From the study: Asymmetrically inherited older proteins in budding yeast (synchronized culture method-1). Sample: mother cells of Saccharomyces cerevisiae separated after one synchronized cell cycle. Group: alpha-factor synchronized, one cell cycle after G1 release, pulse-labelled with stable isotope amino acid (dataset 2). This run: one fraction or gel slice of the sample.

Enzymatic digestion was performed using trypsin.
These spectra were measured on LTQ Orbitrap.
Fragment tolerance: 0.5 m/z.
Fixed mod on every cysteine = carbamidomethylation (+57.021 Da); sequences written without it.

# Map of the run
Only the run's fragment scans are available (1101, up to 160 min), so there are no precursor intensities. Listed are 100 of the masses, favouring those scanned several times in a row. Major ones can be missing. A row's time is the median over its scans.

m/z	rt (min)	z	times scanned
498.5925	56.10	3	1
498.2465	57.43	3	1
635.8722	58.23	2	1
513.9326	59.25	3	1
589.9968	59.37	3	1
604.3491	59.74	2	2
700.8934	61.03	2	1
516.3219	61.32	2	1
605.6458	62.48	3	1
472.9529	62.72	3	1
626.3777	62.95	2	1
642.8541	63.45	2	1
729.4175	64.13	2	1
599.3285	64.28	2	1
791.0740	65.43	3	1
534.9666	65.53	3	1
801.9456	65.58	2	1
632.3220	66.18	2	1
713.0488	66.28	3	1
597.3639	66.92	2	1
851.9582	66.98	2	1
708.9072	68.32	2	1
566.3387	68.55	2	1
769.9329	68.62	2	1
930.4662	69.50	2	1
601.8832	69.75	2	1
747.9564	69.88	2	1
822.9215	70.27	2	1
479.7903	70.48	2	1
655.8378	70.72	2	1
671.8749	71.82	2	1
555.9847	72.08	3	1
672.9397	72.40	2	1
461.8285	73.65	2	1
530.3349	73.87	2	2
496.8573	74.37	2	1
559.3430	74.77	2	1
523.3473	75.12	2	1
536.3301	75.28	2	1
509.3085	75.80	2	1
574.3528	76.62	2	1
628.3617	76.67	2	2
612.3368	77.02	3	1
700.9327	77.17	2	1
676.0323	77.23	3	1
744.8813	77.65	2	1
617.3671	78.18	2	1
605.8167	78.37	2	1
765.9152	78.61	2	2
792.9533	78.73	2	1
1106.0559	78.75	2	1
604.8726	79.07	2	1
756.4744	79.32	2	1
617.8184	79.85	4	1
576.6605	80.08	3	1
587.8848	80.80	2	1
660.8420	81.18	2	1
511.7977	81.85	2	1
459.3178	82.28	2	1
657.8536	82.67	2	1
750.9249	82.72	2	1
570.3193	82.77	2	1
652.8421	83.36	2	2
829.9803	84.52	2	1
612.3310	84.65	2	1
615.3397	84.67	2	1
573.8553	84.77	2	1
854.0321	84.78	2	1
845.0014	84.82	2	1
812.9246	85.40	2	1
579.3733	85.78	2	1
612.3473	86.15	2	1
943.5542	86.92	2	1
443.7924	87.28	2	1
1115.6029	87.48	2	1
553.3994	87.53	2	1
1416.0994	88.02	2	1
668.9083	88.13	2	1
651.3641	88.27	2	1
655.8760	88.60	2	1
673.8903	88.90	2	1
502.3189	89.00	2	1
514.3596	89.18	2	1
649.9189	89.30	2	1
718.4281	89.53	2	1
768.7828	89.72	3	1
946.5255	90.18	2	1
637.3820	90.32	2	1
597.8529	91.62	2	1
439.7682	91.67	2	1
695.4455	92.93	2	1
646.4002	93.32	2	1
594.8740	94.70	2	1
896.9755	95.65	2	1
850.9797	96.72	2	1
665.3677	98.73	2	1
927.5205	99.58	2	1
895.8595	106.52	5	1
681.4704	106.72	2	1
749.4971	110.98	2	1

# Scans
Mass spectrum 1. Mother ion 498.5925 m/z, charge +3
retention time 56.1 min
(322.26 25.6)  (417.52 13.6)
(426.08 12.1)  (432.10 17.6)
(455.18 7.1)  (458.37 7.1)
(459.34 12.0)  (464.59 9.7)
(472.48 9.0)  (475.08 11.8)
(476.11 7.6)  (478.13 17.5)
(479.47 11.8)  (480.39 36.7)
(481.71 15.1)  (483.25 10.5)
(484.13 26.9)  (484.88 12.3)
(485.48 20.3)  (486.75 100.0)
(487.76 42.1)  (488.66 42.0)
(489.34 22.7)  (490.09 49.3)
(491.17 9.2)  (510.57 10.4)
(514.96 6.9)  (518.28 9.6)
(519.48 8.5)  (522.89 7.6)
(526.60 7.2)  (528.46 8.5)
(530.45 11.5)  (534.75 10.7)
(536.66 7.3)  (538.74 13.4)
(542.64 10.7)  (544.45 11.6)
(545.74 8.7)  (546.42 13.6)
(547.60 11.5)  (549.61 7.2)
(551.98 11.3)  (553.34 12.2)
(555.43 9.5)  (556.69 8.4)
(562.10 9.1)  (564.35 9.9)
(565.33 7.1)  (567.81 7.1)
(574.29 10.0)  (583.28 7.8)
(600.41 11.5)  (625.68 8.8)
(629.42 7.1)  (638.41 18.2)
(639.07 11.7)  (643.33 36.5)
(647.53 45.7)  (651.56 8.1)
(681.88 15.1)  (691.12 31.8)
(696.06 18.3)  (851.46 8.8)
Putative peptide: LSGAHIGNTPSFHR (0.99)
Fragment matches:
458.37: y8^2+
459.34: y3
475.08: b10^2+
514.96: y9^2+
518.28: b11^2+
546.42: y4
643.33: y5
647.53: y12^2+
691.12: y13^2+
851.46: b9

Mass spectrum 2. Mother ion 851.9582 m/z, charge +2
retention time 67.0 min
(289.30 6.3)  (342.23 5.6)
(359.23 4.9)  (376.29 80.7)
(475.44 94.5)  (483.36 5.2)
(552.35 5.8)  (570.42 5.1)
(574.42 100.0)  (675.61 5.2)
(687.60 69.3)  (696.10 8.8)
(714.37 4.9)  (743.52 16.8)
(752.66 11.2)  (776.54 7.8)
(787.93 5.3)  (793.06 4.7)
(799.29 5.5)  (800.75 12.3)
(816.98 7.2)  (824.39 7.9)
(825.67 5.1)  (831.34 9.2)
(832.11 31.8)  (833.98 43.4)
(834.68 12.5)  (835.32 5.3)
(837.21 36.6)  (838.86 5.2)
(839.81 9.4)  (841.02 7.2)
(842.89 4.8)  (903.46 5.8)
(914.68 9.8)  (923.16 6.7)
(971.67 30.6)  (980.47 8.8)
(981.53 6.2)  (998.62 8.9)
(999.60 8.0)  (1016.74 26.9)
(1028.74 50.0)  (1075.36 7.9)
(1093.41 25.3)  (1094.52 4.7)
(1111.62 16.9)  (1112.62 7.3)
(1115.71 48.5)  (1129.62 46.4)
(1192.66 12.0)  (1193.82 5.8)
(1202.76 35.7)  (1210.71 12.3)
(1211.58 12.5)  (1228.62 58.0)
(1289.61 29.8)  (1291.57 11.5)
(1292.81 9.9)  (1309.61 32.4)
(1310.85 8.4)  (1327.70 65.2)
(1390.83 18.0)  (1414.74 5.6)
Putative peptide: AQLTSSSGGNIIVVSNR (0.99)
Fragment matches:
289.30: y2
359.23: y3-NH3
376.29: y3
475.44: y4
483.36: b5-H2O
570.42: b6-H2O
574.42: y5
675.61: b7
687.60: y6
696.10: y14^2+
714.37: b8-H2O
743.52: y15-H2O^2+
752.66: y15^2+
800.75: y7
903.46: b10
914.68: y8
971.67: y9
998.62: b11-H2O
1016.74: b11
1028.74: y10
1111.62: b12-H2O
1115.71: y11
1129.62: b12
1202.76: y12
1210.71: b13-H2O
1211.58: b13-NH3
1228.62: b13
1289.61: y13
1327.70: b14
1390.83: y14
1414.74: b15

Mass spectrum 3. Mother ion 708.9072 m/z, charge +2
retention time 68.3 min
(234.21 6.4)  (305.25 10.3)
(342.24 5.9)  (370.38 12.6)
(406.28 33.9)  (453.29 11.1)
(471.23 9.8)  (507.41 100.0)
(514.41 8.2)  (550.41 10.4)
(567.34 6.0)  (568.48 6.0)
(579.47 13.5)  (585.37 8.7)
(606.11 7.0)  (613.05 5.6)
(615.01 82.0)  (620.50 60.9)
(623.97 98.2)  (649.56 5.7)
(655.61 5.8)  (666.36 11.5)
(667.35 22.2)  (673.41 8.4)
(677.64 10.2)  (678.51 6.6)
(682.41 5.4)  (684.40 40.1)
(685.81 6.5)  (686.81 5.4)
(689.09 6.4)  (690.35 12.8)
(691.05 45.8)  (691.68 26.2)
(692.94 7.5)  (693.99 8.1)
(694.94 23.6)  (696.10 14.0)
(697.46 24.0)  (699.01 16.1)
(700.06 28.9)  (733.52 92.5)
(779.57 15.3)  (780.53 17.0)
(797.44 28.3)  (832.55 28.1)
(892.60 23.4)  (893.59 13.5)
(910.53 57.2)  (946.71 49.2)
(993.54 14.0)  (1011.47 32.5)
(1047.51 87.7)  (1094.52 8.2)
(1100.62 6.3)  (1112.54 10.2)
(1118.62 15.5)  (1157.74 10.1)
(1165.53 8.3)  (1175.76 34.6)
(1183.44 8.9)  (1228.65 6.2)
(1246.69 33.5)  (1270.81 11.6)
Putative peptide: AVAGATNVLITTASK (0.99)
Fragment matches:
234.21: y2
305.25: y3
342.24: a5
370.38: b5
406.28: y4
453.29: b6-H2O
471.23: b6
507.41: y5
567.34: b7-H2O
579.47: y12-H2O^2+
585.37: b7
620.50: y6
623.97: y13^2+
666.36: b8-H2O
667.35: b8-NH3
673.41: y14^2+
684.40: b8
700.06: p-H2O^2+
733.52: y7
779.57: b9-H2O
780.53: b9-NH3
797.44: b9
832.55: y8
892.60: b10-H2O
893.59: b10-H2O 13C
910.53: b10
946.71: y9
993.54: b11-H2O
1011.47: b11
1047.51: y10
1100.62: y11-H2O
1112.54: b12
1118.62: y11
1157.74: y12-H2O
1175.76: y12
1228.65: y13-H2O
1246.69: y13
1270.81: b14

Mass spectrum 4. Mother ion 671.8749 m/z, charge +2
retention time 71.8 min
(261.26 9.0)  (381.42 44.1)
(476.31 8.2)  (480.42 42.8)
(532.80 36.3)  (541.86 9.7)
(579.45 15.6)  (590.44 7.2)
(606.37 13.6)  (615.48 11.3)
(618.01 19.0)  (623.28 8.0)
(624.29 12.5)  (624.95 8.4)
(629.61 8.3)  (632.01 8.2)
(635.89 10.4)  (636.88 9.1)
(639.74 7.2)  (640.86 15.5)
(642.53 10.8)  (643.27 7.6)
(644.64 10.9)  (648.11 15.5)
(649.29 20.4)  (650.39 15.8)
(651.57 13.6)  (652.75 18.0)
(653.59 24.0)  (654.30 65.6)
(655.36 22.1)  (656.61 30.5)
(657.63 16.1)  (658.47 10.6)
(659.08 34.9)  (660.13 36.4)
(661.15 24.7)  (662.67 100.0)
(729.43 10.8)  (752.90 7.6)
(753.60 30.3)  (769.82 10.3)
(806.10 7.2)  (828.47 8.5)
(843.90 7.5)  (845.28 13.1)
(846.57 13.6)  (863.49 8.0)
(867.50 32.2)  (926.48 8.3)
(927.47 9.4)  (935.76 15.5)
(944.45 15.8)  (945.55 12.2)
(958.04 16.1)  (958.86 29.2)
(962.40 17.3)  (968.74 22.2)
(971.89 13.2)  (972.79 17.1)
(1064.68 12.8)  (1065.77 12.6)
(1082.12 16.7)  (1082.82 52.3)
Putative peptide: IFNTNSSVVSLR[Label:13C(6)] (0.99)
Fragment matches:
261.26: b2
381.42: y3
476.31: b4
480.42: y4
541.86: y10^2+
579.45: y5
590.44: b5
615.48: y11^2+
662.67: p-H2O^2+
753.60: y7
846.57: b8-NH3
863.49: b8
867.50: y8
968.74: y9
1064.68: y10-H2O
1082.82: y10

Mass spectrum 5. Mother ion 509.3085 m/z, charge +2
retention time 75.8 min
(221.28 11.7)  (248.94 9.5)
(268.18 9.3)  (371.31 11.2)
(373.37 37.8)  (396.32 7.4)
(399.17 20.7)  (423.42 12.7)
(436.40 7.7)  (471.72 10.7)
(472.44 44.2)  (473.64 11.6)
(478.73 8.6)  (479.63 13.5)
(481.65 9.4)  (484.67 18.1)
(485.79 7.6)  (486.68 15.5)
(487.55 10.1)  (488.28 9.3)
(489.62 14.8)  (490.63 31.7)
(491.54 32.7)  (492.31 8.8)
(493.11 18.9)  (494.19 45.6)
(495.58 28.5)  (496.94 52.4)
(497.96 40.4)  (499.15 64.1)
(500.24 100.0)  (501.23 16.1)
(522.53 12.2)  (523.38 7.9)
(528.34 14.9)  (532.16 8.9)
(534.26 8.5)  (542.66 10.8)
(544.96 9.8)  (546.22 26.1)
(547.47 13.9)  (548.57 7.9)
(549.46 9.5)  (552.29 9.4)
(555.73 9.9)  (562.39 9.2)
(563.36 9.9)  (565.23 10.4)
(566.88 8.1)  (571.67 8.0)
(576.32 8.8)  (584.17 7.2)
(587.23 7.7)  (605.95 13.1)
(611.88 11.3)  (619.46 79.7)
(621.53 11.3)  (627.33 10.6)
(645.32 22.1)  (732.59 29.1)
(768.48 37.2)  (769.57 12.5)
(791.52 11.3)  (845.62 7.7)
Putative peptide: ATILFVPTR (0.99)
Fragment matches:
268.18: b3-H2O
373.37: y3
399.17: b4
423.42: y7^2+
472.44: y4
500.24: p-H2O^2+
528.34: b5-H2O
619.46: y5
645.32: b6
732.59: y6
845.62: y7

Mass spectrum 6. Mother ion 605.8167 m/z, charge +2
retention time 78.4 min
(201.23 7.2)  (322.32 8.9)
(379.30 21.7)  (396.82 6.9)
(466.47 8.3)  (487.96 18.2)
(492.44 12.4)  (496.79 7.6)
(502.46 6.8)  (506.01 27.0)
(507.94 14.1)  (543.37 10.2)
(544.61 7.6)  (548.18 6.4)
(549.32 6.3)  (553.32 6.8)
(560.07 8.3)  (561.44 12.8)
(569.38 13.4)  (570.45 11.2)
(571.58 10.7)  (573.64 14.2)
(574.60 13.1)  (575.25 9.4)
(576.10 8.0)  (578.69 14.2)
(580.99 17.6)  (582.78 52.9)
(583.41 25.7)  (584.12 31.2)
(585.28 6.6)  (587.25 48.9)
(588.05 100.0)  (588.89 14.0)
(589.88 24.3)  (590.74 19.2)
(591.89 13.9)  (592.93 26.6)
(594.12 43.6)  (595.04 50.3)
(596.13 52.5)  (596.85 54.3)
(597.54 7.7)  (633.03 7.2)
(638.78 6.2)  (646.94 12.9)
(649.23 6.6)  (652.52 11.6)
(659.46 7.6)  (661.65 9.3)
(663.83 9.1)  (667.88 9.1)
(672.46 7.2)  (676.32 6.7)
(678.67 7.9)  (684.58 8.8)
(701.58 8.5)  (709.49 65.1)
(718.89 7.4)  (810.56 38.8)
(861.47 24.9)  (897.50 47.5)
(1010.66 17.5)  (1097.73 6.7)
Putative peptide: ISLSTGCLGFR (0.99)
Fragment matches:
201.23: b2
322.32: y2
379.30: y3
396.82: y7-H2O^2+
492.44: y4
502.46: b5
506.01: y9^2+
596.85: p-H2O^2+
652.52: y5
709.49: y6
810.56: y7
897.50: y8
1010.66: y9
1097.73: y10

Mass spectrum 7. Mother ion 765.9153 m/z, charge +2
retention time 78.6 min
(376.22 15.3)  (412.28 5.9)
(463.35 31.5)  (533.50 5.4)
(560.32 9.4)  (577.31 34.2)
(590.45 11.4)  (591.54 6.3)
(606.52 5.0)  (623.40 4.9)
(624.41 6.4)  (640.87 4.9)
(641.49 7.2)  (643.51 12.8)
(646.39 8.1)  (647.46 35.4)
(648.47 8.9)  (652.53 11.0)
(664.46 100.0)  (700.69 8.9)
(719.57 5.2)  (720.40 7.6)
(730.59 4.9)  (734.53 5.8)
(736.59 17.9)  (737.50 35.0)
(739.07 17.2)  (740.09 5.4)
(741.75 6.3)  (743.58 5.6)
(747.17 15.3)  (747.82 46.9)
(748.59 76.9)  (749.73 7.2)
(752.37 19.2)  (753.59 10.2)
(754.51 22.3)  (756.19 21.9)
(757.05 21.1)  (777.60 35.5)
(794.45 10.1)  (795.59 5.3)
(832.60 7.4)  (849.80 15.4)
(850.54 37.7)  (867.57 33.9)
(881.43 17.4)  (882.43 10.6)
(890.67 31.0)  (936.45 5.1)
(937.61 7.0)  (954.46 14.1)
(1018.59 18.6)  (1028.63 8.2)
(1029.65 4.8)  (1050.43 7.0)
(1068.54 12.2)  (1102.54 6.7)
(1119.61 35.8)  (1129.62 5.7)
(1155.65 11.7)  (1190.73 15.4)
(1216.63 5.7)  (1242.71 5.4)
Putative peptide: LNLATQILSNSSNR (0.99)
Fragment matches:
376.22: y3
412.28: b4
463.35: y4
560.32: y5-NH3 or y10^2+
577.31: y5
623.40: b6-H2O
624.41: b6-NH3
641.49: b6
643.51: y12-H2O^2+
646.39: y6-H2O
652.53: y12^2+
664.46: y6
736.59: b7-H2O
737.50: b7-NH3
754.51: b7
777.60: y7
850.54: b8-NH3
867.57: b8
890.67: y8
937.61: b9-NH3
1018.59: y9
1068.54: b10
1102.54: y10-NH3
1119.61: y10
1155.65: b11
1190.73: y11
1242.71: b12

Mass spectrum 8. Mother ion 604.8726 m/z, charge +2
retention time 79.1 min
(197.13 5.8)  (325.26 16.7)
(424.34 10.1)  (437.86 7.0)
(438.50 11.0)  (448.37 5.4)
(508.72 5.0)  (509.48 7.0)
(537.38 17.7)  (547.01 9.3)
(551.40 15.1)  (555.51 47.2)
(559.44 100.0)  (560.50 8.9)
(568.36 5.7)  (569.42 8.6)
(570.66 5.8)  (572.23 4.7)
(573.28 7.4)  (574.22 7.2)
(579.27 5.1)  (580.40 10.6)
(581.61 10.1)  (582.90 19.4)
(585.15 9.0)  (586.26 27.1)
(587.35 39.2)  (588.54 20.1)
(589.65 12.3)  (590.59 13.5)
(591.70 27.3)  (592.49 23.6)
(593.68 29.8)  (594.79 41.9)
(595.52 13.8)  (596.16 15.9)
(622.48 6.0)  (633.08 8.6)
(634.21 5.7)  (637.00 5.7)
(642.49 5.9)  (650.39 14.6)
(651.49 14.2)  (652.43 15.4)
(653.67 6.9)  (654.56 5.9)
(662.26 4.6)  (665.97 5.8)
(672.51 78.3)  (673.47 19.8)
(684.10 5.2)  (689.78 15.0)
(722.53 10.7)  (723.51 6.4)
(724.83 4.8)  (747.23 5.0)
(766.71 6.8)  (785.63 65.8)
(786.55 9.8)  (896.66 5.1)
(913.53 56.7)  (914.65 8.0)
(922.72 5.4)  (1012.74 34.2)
Putative peptide: VPVQILPSLSR (0.99)
Fragment matches:
197.13: b2
424.34: b4
448.37: y8-H2O^2+
509.48: a5
537.38: b5
555.51: y10^2+
559.44: y5
560.50: y5 13C
596.16: p-H2O^2+
622.48: a6
650.39: b6
672.51: y6
673.47: y6 13C
785.63: y7
786.55: y7 13C
896.66: y8-NH3
913.53: y8
914.65: y8 13C
1012.74: y9

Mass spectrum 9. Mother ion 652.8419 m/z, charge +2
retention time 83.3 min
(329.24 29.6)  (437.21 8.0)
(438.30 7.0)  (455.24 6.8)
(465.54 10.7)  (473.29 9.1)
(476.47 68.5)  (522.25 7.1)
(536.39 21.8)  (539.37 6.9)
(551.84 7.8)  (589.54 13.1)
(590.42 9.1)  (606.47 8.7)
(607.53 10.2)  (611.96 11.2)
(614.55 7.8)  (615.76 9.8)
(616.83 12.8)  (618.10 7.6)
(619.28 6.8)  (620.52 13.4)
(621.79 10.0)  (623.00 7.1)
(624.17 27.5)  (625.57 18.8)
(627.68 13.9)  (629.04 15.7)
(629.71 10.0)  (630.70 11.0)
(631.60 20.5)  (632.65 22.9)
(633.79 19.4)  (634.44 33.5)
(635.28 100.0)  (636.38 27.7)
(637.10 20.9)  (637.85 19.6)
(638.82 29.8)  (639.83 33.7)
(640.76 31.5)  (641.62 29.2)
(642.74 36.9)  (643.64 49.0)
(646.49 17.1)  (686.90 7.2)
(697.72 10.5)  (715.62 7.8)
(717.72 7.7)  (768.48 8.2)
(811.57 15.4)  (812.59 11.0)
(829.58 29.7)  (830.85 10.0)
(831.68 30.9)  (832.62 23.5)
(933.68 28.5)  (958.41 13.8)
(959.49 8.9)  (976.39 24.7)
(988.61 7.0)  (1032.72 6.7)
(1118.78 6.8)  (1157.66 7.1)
Putative peptide: SNAVTWGIFPGR (0.99)
Fragment matches:
329.24: y3
455.24: b5-H2O
473.29: b5
476.47: y4
589.54: y5
643.64: p-H2O^2+
646.49: y6
811.57: b8-H2O
829.58: b8
832.62: y7
933.68: y8
1032.72: y9

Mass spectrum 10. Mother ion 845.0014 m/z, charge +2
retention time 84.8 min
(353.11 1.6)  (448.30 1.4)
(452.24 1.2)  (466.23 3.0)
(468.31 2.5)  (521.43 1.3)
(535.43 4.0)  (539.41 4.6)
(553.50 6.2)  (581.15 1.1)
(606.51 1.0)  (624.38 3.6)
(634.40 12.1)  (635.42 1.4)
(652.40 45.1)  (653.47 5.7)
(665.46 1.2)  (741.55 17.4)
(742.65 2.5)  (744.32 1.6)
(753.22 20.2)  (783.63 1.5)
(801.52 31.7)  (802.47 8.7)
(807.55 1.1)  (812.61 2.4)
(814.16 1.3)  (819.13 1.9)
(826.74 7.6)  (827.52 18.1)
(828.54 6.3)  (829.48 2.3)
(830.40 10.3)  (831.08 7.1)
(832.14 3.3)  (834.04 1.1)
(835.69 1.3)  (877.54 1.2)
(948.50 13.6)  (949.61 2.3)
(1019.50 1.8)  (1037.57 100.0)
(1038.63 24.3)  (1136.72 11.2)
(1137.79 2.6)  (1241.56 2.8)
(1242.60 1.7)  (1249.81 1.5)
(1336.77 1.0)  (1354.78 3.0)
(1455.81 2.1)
Putative peptide: ALPASLVPQAPPVLTSK (0.99)
Fragment matches:
448.30: y4
535.43: b6-H2O
553.50: b6
624.38: a7
634.40: b7-H2O
635.42: b7-H2O 13C
652.40: b7
653.47: b7 13C
741.55: y7
742.65: y7 13C
753.22: y15^2+
812.61: y8
877.54: b9
948.50: b10
949.61: b10 13C
1037.57: y10
1038.63: y10 13C
1136.72: y11
1137.79: y11 13C
1241.56: b13
1242.60: b13 13C
1354.78: b14
1455.81: b15

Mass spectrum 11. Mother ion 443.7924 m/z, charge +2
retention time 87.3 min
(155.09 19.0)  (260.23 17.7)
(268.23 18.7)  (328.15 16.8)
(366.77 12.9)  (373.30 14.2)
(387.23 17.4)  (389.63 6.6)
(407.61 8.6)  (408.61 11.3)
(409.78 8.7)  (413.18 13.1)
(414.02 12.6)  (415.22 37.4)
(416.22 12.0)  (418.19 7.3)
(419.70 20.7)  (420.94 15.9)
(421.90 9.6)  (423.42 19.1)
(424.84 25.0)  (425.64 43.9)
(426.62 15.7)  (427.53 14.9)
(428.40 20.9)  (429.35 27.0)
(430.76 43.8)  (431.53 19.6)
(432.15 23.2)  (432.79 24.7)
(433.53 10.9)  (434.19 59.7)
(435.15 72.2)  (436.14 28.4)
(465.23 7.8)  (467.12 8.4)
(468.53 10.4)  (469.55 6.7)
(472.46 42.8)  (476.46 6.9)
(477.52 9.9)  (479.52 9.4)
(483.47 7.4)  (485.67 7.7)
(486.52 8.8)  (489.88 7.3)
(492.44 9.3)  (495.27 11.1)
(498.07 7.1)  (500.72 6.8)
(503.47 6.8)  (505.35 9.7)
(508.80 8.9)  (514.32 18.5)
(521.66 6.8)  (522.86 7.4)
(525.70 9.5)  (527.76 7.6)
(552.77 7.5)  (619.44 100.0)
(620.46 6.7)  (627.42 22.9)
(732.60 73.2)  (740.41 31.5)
Putative peptide: GPLFVLLK (0.99)
Fragment matches:
155.09: b2
260.23: y2
268.23: b3
366.77: y6^2+
373.30: y3
415.22: b4
416.22: b4 13C
435.15: p-H2O^2+
472.46: y4
514.32: b5
619.44: y5
620.46: y5 13C
627.42: b6
732.60: y6
740.41: b7

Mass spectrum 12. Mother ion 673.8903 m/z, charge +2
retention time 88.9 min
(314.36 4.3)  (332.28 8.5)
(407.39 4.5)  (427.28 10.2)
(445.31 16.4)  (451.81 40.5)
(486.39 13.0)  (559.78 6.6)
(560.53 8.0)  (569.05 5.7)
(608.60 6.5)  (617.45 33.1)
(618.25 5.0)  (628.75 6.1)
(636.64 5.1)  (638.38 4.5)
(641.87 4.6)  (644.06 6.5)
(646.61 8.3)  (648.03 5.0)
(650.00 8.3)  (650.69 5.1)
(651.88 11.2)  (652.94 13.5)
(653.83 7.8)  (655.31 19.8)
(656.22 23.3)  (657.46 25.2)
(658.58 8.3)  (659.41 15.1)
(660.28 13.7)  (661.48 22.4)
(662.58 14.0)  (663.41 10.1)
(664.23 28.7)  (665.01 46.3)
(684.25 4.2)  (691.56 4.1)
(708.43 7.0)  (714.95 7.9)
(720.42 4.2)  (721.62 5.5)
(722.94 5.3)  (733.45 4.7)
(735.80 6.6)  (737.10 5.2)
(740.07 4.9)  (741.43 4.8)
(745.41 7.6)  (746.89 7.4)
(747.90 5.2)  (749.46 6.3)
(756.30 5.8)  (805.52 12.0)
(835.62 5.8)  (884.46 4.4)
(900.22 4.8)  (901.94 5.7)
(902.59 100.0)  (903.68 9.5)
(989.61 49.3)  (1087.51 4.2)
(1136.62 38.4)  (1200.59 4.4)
Putative peptide: LPFSPPTTVFIK (0.99)
Fragment matches:
407.39: y3
427.28: b4-H2O
445.31: b4
451.81: y8^2+
486.39: y9-H2O^2+
569.05: y10^2+
617.45: y11^2+
665.01: p-H2O^2+
708.43: y6
805.52: y7
902.59: y8
903.68: y8 13C
989.61: y9
1087.51: b10
1136.62: y10
1200.59: b11

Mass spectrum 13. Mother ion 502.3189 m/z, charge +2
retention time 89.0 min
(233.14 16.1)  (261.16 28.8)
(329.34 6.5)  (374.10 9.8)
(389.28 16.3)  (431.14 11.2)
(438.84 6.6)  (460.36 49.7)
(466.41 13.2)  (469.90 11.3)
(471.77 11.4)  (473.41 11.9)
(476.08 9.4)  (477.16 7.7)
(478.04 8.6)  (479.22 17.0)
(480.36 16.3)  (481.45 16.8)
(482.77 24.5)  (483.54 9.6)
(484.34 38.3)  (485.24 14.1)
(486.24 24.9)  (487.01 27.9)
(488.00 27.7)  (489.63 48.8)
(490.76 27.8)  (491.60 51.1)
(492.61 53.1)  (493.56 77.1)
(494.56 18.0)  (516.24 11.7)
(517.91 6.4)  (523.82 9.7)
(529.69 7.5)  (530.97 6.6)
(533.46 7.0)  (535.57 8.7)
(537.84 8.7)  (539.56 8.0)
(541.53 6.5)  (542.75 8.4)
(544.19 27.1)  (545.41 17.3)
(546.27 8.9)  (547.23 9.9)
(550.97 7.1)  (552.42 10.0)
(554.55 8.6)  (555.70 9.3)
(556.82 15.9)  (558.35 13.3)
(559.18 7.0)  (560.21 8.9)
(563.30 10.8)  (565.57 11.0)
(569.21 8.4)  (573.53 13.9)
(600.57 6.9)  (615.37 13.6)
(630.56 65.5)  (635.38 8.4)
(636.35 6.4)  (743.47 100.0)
Putative peptide: LFLGLATLR (0.98)
Fragment matches:
233.14: a2
261.16: b2
389.28: y3
460.36: y4
493.56: p-H2O^2+
573.53: y5
615.37: b6
630.56: y6
743.47: y7

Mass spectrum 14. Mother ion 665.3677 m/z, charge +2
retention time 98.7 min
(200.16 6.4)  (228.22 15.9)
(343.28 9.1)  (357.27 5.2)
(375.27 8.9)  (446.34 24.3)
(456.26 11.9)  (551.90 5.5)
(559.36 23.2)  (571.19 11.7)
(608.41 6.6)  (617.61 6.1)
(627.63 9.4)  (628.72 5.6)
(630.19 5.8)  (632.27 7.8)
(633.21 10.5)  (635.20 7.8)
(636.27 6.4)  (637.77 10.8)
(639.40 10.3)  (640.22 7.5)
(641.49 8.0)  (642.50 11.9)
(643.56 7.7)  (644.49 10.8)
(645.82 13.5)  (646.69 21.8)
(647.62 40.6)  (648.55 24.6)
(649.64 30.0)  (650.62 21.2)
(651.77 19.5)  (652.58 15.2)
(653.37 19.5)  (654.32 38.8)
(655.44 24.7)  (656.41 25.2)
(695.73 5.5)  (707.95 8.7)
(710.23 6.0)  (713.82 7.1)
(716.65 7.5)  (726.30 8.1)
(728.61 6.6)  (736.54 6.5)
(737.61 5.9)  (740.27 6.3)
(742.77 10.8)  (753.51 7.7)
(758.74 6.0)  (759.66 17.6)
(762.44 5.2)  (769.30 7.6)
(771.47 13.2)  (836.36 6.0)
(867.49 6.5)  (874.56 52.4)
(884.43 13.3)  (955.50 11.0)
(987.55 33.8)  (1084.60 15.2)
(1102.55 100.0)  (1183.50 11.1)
Putative peptide: NLDLDSIIAEVK (0.99)
Fragment matches:
200.16: a2
228.22: b2 or y2-H2O
343.28: b3
357.27: y3-H2O
375.27: y3
446.34: y4
456.26: b4
551.90: y10^2+
559.36: y5
571.19: b5
608.41: y11^2+
641.49: b6-NH3
656.41: p-H2O^2+
753.51: b7-H2O
759.66: y7
771.47: b7
867.49: b8-NH3
874.56: y8
884.43: b8
955.50: b9
987.55: y9
1084.60: b10
1102.55: y10
1183.50: b11

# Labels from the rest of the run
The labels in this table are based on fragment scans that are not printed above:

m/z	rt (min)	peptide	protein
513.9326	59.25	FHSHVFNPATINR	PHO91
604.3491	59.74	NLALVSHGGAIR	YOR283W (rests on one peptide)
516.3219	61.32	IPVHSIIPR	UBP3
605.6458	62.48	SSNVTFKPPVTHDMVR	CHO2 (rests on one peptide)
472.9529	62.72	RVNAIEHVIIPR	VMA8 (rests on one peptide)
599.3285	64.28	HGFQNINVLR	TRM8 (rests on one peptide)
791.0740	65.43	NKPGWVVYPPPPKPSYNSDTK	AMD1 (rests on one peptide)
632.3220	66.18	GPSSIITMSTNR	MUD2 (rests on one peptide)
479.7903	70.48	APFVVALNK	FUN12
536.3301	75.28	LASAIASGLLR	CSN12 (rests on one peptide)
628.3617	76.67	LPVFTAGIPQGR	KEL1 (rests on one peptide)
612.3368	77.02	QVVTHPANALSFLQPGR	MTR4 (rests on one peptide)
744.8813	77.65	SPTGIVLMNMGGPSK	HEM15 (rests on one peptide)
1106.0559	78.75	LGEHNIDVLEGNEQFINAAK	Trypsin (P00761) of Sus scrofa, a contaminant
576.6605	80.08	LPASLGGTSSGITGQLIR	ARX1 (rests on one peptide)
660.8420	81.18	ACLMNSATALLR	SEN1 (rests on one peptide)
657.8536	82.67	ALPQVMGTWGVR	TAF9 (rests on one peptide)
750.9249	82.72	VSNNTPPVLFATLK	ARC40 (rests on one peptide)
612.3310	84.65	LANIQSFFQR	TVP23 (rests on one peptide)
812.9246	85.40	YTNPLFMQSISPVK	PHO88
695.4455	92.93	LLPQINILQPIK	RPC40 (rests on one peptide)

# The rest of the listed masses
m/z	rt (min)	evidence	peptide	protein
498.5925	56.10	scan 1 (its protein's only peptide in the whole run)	LSGAHIGNTPSFHR	IML2 (rests on one peptide)
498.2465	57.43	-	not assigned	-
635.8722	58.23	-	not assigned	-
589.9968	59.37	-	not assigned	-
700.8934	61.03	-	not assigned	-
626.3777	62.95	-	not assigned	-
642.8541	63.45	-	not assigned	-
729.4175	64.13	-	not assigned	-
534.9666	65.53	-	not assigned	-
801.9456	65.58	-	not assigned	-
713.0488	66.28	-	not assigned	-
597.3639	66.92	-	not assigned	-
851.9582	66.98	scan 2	AQLTSSSGGNIIVVSNR	TPS1
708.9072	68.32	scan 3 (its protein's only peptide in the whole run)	AVAGATNVLITTASK	SLA2 (rests on one peptide)
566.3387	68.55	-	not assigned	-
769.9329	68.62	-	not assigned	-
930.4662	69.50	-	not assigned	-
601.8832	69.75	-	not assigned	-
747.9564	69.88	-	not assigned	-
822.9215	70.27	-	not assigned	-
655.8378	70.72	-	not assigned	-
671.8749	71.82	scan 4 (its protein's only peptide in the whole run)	IFNTNSSVVSLR[Label:13C(6)]	NUP133 (rests on one peptide)
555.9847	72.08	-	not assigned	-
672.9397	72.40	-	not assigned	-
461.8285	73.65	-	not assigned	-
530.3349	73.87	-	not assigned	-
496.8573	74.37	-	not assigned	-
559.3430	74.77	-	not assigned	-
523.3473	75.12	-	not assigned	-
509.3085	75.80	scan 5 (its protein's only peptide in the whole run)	ATILFVPTR	DBP10 (rests on one peptide)
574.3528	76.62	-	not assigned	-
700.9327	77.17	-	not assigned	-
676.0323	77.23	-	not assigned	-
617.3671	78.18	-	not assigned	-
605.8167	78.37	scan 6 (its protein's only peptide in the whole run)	ISLSTGCLGFR	MRPS18 (rests on one peptide)
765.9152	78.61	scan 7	LNLATQILSNSSNR	ERJ5
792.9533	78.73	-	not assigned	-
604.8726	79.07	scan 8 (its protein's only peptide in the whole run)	VPVQILPSLSR	RNT1 (rests on one peptide)
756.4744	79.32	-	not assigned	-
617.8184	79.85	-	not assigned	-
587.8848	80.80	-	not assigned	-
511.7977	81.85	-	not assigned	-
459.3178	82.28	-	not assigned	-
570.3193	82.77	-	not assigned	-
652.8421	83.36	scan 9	SNAVTWGIFPGR	MET13
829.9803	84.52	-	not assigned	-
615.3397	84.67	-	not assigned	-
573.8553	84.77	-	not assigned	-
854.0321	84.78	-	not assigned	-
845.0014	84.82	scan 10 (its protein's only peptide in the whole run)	ALPASLVPQAPPVLTSK	EMG1 (rests on one peptide)
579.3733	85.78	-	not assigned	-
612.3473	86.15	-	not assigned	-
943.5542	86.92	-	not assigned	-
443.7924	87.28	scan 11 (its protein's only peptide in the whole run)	GPLFVLLK	BEM4 (rests on one peptide)
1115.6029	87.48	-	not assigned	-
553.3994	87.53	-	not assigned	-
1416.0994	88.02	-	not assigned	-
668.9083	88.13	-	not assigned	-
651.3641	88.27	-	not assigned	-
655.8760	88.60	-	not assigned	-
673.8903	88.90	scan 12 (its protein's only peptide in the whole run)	LPFSPPTTVFIK	ENP1 (rests on one peptide)
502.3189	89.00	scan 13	LFLGLATLR	GCN1
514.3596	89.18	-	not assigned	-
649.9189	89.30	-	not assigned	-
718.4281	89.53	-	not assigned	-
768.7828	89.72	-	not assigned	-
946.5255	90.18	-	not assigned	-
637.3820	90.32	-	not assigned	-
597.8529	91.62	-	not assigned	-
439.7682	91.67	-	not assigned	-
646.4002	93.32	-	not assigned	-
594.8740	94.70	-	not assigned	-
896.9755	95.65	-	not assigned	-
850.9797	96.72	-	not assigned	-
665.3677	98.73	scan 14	NLDLDSIIAEVK	KRT2 of Homo sapiens (or a close relative), a contaminant
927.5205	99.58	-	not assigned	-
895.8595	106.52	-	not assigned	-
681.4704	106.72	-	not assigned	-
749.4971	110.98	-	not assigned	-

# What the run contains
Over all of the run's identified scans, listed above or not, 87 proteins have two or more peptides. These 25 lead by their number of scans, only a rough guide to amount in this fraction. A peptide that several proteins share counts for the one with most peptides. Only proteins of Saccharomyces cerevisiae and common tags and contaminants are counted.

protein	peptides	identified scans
Elongation factor 1-alpha (TEF1, P02994)	2	26
Enolase 2 (ENO2, P00925)	2	25
Pyruvate kinase 1 (CDC19, P00549)	3	23
Keratin, type II cytoskeletal 1 (KRT1, P04264, Homo sapiens), a common contaminant	10	12
Keratin, type I cytoskeletal 10 (KRT10, P13645, Homo sapiens), a common contaminant	5	9
Trypsin (P00761, Sus scrofa), a common contaminant	4	8
Fatty acid synthase subunit beta (FAS1, P07149)	4	7
Fatty acid synthase subunit alpha (FAS2, P19097)	6	6
Large ribosomal subunit protein uL11A (RPL12A, P0CX53)	3	6
Small ribosomal subunit protein uS13A (RPS18A, P0CX55)	2	6
Acetyl-CoA carboxylase (ACC1, Q00955)	4	5
Cell division control protein 48 (CDC48, P25694)	4	5
Pyruvate decarboxylase isozyme 1 (PDC1, P06169)	4	5
Large ribosomal subunit protein uL4A (RPL4A, P10664) (or a close relative)	2	5
eIF-2-alpha kinase activator GCN1 (GCN1, P33892)	4	4
Multifunctional protein URA2 (URA2, P07259)	4	4
Small ribosomal subunit protein uS2B (RPS0B, P46654) (or a close relative)	3	4
Mitochondrial phosphate carrier protein (MIR1, P23641)	3	4
Magnesium-activated aldehyde dehydrogenase, cytosolic (ALD6, P54115)	3	4
Keratin, type I cytoskeletal 9 (KRT9, P35527, Homo sapiens), a common contaminant	3	4
Methylenetetrahydrofolate reductase 2 (MET13, P53128)	2	4
NADPH--cytochrome P450 reductase (NCP1, P16603)	2	4
ATP-dependent RNA helicase DHH1 (DHH1, P39517)	3	3
Transposon Ty1-DR6 Gag-Pol polyprotein (TY1B-DR6, P0C2I3) (or a close relative)	3	3
ATP-dependent RNA helicase DBP5 (DBP5, P20449)	3	3